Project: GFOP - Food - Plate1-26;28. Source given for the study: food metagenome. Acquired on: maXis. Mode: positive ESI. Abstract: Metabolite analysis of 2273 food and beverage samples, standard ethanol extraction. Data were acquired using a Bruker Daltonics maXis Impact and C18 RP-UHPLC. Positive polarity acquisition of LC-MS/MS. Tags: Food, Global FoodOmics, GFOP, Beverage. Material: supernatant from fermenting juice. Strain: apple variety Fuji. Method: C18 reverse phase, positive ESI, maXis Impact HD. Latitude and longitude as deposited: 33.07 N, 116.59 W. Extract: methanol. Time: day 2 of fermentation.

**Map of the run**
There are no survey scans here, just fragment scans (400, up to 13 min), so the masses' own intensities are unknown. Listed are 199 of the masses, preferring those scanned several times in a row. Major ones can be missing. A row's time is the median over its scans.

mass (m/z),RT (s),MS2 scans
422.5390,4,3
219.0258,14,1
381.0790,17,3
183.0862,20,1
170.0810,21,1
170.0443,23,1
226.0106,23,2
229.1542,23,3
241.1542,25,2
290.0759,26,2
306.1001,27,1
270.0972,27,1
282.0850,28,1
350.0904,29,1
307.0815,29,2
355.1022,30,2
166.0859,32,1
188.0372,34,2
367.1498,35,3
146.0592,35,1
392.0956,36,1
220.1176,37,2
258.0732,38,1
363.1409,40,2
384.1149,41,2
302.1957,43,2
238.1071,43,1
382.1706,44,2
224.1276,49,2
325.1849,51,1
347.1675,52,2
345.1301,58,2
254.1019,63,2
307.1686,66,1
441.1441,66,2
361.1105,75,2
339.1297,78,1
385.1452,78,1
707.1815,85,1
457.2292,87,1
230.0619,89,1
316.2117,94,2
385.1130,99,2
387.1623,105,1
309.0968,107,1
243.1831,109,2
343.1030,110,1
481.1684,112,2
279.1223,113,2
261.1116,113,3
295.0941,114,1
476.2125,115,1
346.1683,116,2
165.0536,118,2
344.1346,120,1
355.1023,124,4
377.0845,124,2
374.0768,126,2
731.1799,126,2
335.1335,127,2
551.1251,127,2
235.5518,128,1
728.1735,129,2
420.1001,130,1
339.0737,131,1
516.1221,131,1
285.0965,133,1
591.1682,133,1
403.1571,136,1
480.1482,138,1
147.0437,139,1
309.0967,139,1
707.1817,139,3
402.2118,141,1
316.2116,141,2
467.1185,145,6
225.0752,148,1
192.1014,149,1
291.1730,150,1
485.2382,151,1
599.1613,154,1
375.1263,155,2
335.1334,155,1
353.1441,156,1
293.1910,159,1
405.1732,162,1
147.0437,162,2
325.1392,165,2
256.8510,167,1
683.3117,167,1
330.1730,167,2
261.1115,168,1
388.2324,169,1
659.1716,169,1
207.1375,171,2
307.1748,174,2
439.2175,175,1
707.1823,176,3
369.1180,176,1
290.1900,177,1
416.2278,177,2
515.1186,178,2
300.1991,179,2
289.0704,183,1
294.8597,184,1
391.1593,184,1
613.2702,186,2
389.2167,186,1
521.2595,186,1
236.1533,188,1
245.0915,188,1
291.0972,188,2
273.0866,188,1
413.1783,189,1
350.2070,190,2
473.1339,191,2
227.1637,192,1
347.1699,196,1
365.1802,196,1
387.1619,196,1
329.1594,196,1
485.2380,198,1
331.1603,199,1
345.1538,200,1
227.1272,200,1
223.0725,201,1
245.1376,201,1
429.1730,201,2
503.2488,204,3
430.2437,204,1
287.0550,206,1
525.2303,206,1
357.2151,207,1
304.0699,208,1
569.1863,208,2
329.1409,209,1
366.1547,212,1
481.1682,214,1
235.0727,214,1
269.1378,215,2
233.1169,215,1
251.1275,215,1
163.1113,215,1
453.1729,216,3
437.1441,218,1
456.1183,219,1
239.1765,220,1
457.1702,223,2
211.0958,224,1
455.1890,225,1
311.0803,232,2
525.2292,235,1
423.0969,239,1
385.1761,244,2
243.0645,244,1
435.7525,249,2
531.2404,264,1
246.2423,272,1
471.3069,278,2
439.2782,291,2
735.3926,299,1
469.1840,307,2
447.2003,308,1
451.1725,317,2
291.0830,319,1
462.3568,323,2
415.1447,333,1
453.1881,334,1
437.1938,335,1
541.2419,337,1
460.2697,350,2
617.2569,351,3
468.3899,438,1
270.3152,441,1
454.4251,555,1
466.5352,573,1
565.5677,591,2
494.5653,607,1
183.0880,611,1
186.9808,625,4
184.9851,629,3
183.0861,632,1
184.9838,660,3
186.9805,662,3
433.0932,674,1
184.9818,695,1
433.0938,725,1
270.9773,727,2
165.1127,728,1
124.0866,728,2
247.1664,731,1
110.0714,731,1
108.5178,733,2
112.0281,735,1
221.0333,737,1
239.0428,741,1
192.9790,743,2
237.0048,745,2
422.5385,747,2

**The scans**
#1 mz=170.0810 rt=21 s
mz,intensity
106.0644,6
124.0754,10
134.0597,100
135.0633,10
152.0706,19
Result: Putatively pyridoxine (C8H11NO3, [M+H]+): Cc1ncc(CO)c(CO)c1O. Compound class: Organoheterocyclic compounds / Pyridines and derivatives.

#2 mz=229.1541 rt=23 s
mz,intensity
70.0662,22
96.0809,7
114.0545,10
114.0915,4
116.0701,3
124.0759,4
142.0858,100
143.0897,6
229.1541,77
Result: [M]+ of C11H21N2O3; best candidate, uncertain: Tmap, CC(C(=O)N1CCCC1C(=O)[O-])[N+](C)(C)C.
Candidates, with the chance of each:
  Tmap, CC(C(=O)N1CCCC1C(=O)[O-])[N+](C)(C)C as [M]+ (69%)
  C[N+](C)(C)CCC(=O)N1CCCC1C(=O)O as [M]+ (in silico) (3%)
  not listed (28%)

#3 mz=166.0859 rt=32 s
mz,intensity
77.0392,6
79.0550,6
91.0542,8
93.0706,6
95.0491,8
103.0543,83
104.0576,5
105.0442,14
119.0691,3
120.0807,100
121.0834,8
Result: Putatively Phenylalanine (C9H11NO2, [M+H]+): NC(Cc1ccccc1)C(=O)O. Belongs to Organic acids and derivatives / Carboxylic acids and derivatives.

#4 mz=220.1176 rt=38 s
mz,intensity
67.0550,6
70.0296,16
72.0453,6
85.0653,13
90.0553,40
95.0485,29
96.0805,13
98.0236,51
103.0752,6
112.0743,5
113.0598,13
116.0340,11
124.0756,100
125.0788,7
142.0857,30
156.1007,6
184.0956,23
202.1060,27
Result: Level 3: C9H17NO5 | [M+H]+ | pantothenic acid or isomer | CC(C)(CO)C(O)C(=O)NCCC(=O)O. (Organic oxygen compounds > Organooxygen compounds)

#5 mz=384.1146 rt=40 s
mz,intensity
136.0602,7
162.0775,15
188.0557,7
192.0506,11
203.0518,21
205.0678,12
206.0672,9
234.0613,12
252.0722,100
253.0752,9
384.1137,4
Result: C14H17N5O8, seen as [M+H]+. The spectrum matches S-N6-succinyladenosine, O=C(O)CC(Nc1ncnc2c1ncn2C1OC(CO)C(O)C1O)C(=O)O (MSI level 2). Belongs to Nucleosides, nucleotides, and analogues / Purine nucleosides.

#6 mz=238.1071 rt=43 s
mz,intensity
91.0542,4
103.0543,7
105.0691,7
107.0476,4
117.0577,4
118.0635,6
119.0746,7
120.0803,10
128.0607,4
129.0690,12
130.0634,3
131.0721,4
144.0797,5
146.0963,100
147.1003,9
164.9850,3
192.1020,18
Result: Tentatively 1-carboxyethylphenylalanine, CC(NC(Cc1ccccc1)C(=O)O)C(=O)O or a related isomer (C12H15NO4, [M+H]+). Class: Carboxylic acids and derivatives.
Candidates for C12H15NO4 [M+H]+, with the chance of each:
  1-carboxyethylphenylalanine, CC(NC(Cc1ccccc1)C(=O)O)C(=O)O (27%)
  not listed (73%)

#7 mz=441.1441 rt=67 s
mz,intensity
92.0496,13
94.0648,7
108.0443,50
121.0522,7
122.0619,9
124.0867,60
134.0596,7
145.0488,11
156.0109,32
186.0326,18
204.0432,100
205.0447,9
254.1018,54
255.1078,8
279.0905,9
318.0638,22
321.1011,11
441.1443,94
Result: Likely Cc1cc(C)nc(NS(=O)(=O)c2ccc(NC3OC(CO)C(O)C(O)C3O)cc2)n1 (C18H24N4O7S, [M+H]+). Class: Benzene and substituted derivatives.
Candidates for C18H24N4O7S [M+H]+, with the chance of each:
  Cc1cc(C)nc(NS(=O)(=O)c2ccc(NC3OC(CO)C(O)C(O)C3O)cc2)n1 (77%)
  not listed (23%)

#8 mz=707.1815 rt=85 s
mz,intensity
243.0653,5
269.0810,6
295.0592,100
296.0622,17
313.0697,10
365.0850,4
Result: [M+H]+ of C32H34O18; best candidate, uncertain: O=C(OC1CC(O)(C(=O)O)CC(O)C1O)C1=Cc2cc(O)c(O)cc2C(c2ccc(O)c(O)c2)C1C(=O)OC1CC(O)(C(=O)O)CC(O)C1O. Class: Aryltetralin lignans.
Candidates for C32H34O18 [M+H]+, with the chance of each:
  O=C(OC1CC(O)(C(=O)O)CC(O)C1O)C1=Cc2cc(O)c(O)cc2C(c2ccc(O)c(O)c2)C1C(=O)OC1CC(O)(C(=O)O)CC(O)C1O (51%)
  O=C(C=Cc1cc(O)c2c(c1)C(c1ccc(O)c(O)c1)C(C(=O)OC1CC(O)(C(=O)O)CC(O)C1O)O2)OC1CC(O)(C(=O)O)CC(O)C1O (4%)
  O=C(C=Cc1ccc(O)c2c1C(C(=O)OC1CC(O)(C(=O)O)CC(O)C1O)C(c1ccc(O)c(O)c1)O2)OC1CC(O)(C(=O)O)CC(O)C1O (4%)
  O=C(C=Cc1cc(O)c2c(c1)C(C(=O)OC1CC(O)(C(=O)O)CC(O)C1O)C(c1ccc(O)c(O)c1)O2)OC1CC(O)(C(=O)O)CC(O)C1O (3%)
  not listed (38%)

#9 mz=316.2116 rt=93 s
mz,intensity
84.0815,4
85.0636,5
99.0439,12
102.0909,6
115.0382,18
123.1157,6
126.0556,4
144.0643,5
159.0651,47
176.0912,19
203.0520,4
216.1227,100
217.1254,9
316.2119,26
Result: [M+H]+ of C16H29NO5; best candidate, uncertain: COC(=O)CCC(=O)OCCN1C(C)(C)CC(O)CC1(C)C.
Candidates for C16H29NO5 [M+H]+, with the chance of each:
  COC(=O)CCC(=O)OCCN1C(C)(C)CC(O)CC1(C)C (65%)
  C=C(CC(=O)OC)OOCCN1C(C)(C)CC(O)CC1(C)C (6%)
  COC(=O)CCC(=O)OCCN1C(C)(C)CCC(O)C1(C)C (3%)
  not listed (26%)

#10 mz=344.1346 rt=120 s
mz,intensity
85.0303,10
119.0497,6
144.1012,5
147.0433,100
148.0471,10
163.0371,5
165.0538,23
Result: Tentatively Coumaroyl Hexoside, O=C(C=Cc1ccc(O)cc1)OC1OC(CO)C(O)C(O)C1O or a related isomer (C15H18O8, [M+NH4]+). Class: Cinnamic acids and derivatives.

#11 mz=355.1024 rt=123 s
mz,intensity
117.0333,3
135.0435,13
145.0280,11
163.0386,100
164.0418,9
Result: [M+H]+, C16H18O9, O=C(C=Cc1ccc(O)c(O)c1)OC1CC(O)(C(=O)O)CC(O)C1O, Chlorogenic Acid [level 2] Ambiguous: Cryptochlorogenic acid (O=C(C=Cc1ccc(O)c(O)c1)OC1C(O)CC(O)(C(=O)O)CC1O) fits too. Class: Organooxygen compounds.

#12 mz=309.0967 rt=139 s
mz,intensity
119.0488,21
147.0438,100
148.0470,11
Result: Tentatively O=C(C=Cc1ccc(O)cc1)OC1C(O)OC(CO)C(O)C1O or a related isomer (C15H18O8, [M+H-H2O]+). Class: Cinnamic acids and derivatives.

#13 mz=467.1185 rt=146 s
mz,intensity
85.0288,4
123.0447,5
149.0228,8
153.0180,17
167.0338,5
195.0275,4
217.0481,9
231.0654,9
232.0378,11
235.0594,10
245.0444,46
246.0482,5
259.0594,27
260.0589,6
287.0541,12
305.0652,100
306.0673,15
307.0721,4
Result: C21H22O12, [M+H]+: Taxifolin 7-glucoside or an isomer (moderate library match). OC1C(=O)c2c(O)cc(OC3OC(CO)C(O)C(O)C3O)cc2OC1c1ccc(O)c(O)c1 Could also be Taxifolin-3-glucoside (O=C1c2c(O)cc(O)cc2OC(c2ccc(O)c(O)c2)C1OC1OC(CO)C(O)C(O)C1O). (Flavonoids)

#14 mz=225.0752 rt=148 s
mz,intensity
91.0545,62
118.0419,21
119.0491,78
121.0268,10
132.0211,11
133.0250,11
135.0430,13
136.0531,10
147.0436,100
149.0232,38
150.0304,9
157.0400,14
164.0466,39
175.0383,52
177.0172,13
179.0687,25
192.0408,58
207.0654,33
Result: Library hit: Sinapic acid; C11H12O5; [M+H]+; COc1cc(C=CC(=O)O)cc(OC)c1O. Belongs to Cinnamic acids and derivatives.

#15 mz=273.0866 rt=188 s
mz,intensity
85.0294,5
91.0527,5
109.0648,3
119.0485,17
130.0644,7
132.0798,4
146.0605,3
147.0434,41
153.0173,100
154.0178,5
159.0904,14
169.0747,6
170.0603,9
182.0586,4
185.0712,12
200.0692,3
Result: Tentatively Malonyltryptophan, O=C(O)CC(=O)NC(Cc1c[nH]c2ccccc12)C(=O)O or a related isomer (C14H14N2O5, [M+H-H2O]+). This ion alone may not settle the call.

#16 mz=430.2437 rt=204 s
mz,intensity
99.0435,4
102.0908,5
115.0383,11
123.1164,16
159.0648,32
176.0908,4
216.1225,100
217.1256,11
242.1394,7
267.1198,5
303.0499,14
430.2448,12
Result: Likely COC(=O)CCC(=O)OCCN1C(C)(C)CC(OC(=O)CCC(=O)OC)CC1(C)C (C21H35NO8, [M+H]+). Class: Carboxylic acids and derivatives.
Candidates for C21H35NO8 [M+H]+, with the chance of each:
  COC(=O)CCC(=O)OCCN1C(C)(C)CC(OC(=O)CCC(=O)OC)CC1(C)C (78%)
  not listed (22%)

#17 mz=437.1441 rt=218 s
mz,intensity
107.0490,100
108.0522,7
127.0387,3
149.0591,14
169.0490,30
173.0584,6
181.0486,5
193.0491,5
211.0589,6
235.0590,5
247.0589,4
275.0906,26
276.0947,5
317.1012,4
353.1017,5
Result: Phloridzin, C21H24O10, [M+H]+, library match (level 2). SMILES c1(CCC(=O)c2c(O)cc(O)cc2OC2OC(CO)C(O)C(O)C2O)ccc(O)cc1 Regioisomers cannot be ruled out by MS2. (Phenylpropanoids and polyketides / Flavonoids)

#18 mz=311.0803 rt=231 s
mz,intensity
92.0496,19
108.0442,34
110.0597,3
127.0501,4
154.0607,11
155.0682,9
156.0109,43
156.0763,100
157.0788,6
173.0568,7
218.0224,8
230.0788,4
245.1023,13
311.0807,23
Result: [M+H]+, C12H14N4O4S, COc1cc(NS(=O)(=O)c2ccc(N)cc2)nc(OC)n1, Sulfadimethoxine [level 2] Could also be Sulfadoxine (COc1ncnc(NS(=O)(=O)c2ccc(N)cc2)c1OC). Compound class: Benzene and substituted derivatives.

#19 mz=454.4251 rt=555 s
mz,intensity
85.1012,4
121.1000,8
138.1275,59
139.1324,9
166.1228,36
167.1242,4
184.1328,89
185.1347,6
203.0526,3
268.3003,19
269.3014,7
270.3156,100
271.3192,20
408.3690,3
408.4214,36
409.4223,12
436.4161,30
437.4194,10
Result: Tentatively 10-(octadecylamino)-10-oxodecanoic acid, CCCCCCCCCCCCCCCCCCNC(=O)CCCCCCCCC(=O)O or a related isomer (C28H55NO3, [M+H]+). Class: Fatty Acyls.

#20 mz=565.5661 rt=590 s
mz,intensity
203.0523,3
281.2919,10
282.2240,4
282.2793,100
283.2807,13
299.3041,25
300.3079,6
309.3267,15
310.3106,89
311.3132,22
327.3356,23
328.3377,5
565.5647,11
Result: Likely N-[2-(hexadecanoylamino)ethyl]octadecanamide, CCCCCCCCCCCCCCCCCC(=O)NCCNC(=O)CCCCCCCCCCCCCCC or a close isomer (C36H72N2O2, [M+H]+). Class: Fatty Acyls.

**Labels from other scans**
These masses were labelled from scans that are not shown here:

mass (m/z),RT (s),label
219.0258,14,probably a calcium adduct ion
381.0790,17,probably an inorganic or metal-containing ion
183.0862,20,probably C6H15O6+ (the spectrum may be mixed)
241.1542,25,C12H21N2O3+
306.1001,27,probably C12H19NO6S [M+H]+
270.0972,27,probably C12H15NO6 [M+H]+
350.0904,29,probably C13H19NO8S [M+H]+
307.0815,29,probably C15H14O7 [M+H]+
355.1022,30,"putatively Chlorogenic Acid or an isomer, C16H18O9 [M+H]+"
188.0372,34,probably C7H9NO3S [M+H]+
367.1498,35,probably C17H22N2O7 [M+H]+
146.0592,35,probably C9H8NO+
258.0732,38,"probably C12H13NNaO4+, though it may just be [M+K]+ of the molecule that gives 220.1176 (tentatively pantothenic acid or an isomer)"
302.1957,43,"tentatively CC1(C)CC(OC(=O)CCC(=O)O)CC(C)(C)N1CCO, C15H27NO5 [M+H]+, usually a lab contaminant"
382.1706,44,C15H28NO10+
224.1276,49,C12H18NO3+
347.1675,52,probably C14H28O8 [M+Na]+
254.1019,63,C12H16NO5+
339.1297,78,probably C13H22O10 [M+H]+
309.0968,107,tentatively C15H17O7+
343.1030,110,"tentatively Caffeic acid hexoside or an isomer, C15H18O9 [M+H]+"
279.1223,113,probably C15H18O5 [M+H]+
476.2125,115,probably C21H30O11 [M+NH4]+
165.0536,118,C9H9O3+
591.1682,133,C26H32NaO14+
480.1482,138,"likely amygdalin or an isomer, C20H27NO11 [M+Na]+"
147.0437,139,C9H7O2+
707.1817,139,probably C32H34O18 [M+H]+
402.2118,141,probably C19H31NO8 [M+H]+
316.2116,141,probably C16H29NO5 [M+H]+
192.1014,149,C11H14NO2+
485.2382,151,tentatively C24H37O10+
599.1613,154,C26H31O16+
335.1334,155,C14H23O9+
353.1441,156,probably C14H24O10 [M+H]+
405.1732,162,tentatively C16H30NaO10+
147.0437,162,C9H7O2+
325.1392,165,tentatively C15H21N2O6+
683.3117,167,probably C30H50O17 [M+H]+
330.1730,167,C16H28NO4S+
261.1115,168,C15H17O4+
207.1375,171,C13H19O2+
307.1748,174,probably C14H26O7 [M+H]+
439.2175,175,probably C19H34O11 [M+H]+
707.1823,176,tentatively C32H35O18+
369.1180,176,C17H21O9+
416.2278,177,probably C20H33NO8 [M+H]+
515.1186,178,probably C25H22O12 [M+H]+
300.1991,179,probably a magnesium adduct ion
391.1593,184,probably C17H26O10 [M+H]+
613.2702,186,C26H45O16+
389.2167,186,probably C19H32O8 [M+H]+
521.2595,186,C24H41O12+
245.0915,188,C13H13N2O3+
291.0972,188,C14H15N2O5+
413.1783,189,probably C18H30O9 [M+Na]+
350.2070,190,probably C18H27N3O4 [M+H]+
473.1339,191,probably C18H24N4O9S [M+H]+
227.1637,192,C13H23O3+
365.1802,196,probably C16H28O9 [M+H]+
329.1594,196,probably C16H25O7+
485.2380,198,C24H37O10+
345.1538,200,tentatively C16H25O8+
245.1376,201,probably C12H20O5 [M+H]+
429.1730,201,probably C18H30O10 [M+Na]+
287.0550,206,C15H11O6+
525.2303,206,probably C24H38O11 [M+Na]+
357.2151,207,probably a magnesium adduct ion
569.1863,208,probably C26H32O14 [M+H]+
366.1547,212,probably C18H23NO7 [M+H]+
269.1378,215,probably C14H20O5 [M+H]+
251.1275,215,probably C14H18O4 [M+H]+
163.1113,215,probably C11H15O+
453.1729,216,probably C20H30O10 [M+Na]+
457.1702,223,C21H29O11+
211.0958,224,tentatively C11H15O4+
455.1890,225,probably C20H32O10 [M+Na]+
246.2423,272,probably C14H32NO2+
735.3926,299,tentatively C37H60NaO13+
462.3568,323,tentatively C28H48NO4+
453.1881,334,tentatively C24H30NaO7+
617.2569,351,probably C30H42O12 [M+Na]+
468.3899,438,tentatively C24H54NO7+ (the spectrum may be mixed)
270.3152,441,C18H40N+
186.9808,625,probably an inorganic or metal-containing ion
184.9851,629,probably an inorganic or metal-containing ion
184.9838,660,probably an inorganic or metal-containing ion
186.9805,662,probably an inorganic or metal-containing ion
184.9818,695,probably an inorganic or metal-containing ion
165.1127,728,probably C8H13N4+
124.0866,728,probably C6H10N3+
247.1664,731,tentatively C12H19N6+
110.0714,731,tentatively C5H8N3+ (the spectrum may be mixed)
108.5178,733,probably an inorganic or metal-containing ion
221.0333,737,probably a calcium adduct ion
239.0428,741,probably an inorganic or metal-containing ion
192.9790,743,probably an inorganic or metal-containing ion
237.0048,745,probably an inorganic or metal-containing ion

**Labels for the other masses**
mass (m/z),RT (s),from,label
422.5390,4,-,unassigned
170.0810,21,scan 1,"putatively pyridoxine, C8H11NO3 [M+H]+"
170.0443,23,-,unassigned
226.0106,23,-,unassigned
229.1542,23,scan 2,"tentatively Tmap, C11H21N2O3 [M]+"
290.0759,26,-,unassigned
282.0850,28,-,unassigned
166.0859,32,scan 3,"putatively Phenylalanine, C9H11NO2 [M+H]+"
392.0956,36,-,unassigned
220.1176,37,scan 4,"tentatively pantothenic acid or an isomer, C9H17NO5 [M+H]+"
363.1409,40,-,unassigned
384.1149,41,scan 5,"putatively S-N6-succinyladenosine, C14H17N5O8 [M+H]+"
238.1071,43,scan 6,"tentatively 1-carboxyethylphenylalanine or an isomer, C12H15NO4 [M+H]+"
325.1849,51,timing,probably [M+H]+ of the molecule that gives 347.1675 (C14H28O8)
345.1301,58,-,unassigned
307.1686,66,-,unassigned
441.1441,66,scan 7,"likely Cc1cc(C)nc(NS(=O)(=O)c2ccc(NC3OC(CO)C(O)C(O)C3O)cc2)n1, C18H24N4O7S [M+H]+"
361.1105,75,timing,probably [M+Na]+ of the molecule that gives 339.1297 (C13H22O10)
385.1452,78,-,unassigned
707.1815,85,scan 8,"tentatively O=C(OC1CC(O)(C(=O)O)CC(O)C1O)C1=Cc2cc(O)c(O)cc2C(c2ccc(O)c(O)c2)C1C(=O)OC1CC(O)(C(=O)O)CC(O)C1O, C32H34O18 [M+H]+"
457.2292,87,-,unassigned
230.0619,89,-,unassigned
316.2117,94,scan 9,"tentatively COC(=O)CCC(=O)OCCN1C(C)(C)CC(O)CC1(C)C, C16H29NO5 [M+H]+, usually a lab contaminant"
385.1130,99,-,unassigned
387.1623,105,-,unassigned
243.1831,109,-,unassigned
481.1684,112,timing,probably [M+Na]+ of the molecule that gives 476.2125 (C21H30O11)
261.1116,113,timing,probably [M+H-H2O]+ of the molecule that gives 279.1223 (C15H18O5)
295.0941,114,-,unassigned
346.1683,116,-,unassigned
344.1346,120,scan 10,"tentatively Coumaroyl Hexoside or an isomer, C15H18O8 [M+NH4]+"
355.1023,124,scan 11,"putatively Chlorogenic Acid or an isomer, C16H18O9 [M+H]+"
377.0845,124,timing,probably [M+Na]+ of the molecule that gives 355.1023 (putatively Chlorogenic Acid or an isomer)
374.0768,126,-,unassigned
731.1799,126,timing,probably [2M+Na]+ of the molecule that gives 355.1023 (putatively Chlorogenic Acid or an isomer)
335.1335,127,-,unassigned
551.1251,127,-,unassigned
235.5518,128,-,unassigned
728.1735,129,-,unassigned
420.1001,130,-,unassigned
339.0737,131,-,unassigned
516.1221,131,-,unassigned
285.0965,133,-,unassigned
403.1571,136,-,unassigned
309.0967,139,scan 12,"tentatively O=C(C=Cc1ccc(O)cc1)OC1C(O)OC(CO)C(O)C1O or an isomer, C15H18O8 [M+H-H2O]+"
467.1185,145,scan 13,"tentatively Taxifolin 7-glucoside or an isomer, C21H22O12 [M+H]+"
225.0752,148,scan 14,"putatively Sinapic acid, C11H12O5 [M+H]+"
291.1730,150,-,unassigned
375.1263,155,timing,probably [M+Na]+ of the molecule that gives 353.1441 (C14H24O10)
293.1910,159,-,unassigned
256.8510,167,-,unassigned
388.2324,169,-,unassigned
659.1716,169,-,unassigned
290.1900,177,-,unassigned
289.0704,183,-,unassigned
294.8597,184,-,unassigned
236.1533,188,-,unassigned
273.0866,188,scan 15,"tentatively Malonyltryptophan or an isomer, C14H14N2O5 [M+H-H2O]+"
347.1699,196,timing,probably [M+H-H2O]+ of the molecule that gives 365.1802 (C16H28O9)
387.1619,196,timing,probably [M+Na]+ of the molecule that gives 365.1802 (C16H28O9)
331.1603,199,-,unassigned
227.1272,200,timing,probably [M+H-H2O]+ of the molecule that gives 245.1376 (C12H20O5)
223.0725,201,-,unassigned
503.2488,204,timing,probably [M+H]+ of the molecule that gives 525.2303 (C24H38O11)
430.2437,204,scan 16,"likely COC(=O)CCC(=O)OCCN1C(C)(C)CC(OC(=O)CCC(=O)OC)CC1(C)C, C21H35NO8 [M+H]+, usually a lab contaminant"
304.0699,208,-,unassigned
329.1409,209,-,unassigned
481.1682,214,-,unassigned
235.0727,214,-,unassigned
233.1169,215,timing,probably [M+H-2H2O]+ of the molecule that gives 269.1378 (C14H20O5)
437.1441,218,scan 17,"putatively Phloridzin or an isomer, C21H24O10 [M+H]+"
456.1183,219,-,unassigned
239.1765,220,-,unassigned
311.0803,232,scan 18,"putatively Sulfadimethoxine or an isomer, C12H14N4O4S [M+H]+, often an added standard"
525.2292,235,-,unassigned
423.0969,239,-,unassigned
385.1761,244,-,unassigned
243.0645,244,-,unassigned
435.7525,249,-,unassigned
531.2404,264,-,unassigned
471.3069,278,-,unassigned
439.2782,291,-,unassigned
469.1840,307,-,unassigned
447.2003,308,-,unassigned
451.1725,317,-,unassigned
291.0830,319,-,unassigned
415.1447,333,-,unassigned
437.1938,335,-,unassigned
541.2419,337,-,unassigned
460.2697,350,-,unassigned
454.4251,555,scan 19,"tentatively 10-(octadecylamino)-10-oxodecanoic acid or an isomer, C28H55NO3 [M+H]+, usually a lab contaminant"
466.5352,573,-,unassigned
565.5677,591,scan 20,"likely N-[2-(hexadecanoylamino)ethyl]octadecanamide or an isomer, C36H72N2O2 [M+H]+, usually a lab contaminant"
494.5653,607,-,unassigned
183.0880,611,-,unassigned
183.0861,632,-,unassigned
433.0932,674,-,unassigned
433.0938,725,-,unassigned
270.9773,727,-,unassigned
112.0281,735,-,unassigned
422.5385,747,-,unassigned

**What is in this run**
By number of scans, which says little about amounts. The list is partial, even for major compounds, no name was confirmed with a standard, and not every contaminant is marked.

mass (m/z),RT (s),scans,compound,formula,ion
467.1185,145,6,tentatively Taxifolin 7-glucoside or an isomer,C21H22O12,[M+H]+
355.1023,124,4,putatively Chlorogenic Acid or an isomer,C16H18O9,[M+H]+
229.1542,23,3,tentatively Tmap,C11H21N2O3,[M]+
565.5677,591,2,"likely N-[2-(hexadecanoylamino)ethyl]octadecanamide or an isomer, usually a lab contaminant",C36H72N2O2,[M+H]+
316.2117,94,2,"tentatively COC(=O)CCC(=O)OCCN1C(C)(C)CC(O)CC1(C)C, usually a lab contaminant",C16H29NO5,[M+H]+
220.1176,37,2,tentatively pantothenic acid or an isomer,C9H17NO5,[M+H]+
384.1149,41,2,putatively S-N6-succinyladenosine,C14H17N5O8,[M+H]+
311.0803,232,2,"putatively Sulfadimethoxine or an isomer, often an added standard",C12H14N4O4S,[M+H]+
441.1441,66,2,likely Cc1cc(C)nc(NS(=O)(=O)c2ccc(NC3OC(CO)C(O)C(O)C3O)cc2)n1,C18H24N4O7S,[M+H]+
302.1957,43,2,"tentatively CC1(C)CC(OC(=O)CCC(=O)O)CC(C)(C)N1CCO, usually a lab contaminant",C15H27NO5,[M+H]+
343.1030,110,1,tentatively Caffeic acid hexoside or an isomer,C15H18O9,[M+H]+
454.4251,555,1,"tentatively 10-(octadecylamino)-10-oxodecanoic acid or an isomer, usually a lab contaminant",C28H55NO3,[M+H]+
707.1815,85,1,tentatively O=C(OC1CC(O)(C(=O)O)CC(O)C1O)C1=Cc2cc(O)c(O)cc2C(c2ccc(O)c(O)c2)C1C(=O)OC1CC(O)(C(=O)O)CC(O)C1O,C32H34O18,[M+H]+
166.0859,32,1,putatively Phenylalanine,C9H11NO2,[M+H]+
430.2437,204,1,"likely COC(=O)CCC(=O)OCCN1C(C)(C)CC(OC(=O)CCC(=O)OC)CC1(C)C, usually a lab contaminant",C21H35NO8,[M+H]+
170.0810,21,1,putatively pyridoxine,C8H11NO3,[M+H]+
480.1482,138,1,likely amygdalin or an isomer,C20H27NO11,[M+Na]+
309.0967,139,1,tentatively O=C(C=Cc1ccc(O)cc1)OC1C(O)OC(CO)C(O)C1O or an isomer,C15H18O8,[M+H-H2O]+
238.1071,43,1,tentatively 1-carboxyethylphenylalanine or an isomer,C12H15NO4,[M+H]+
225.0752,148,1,putatively Sinapic acid,C11H12O5,[M+H]+
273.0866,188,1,tentatively Malonyltryptophan or an isomer,C14H14N2O5,[M+H-H2O]+
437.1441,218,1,putatively Phloridzin or an isomer,C21H24O10,[M+H]+
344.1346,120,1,tentatively Coumaroyl Hexoside or an isomer,C15H18O8,[M+NH4]+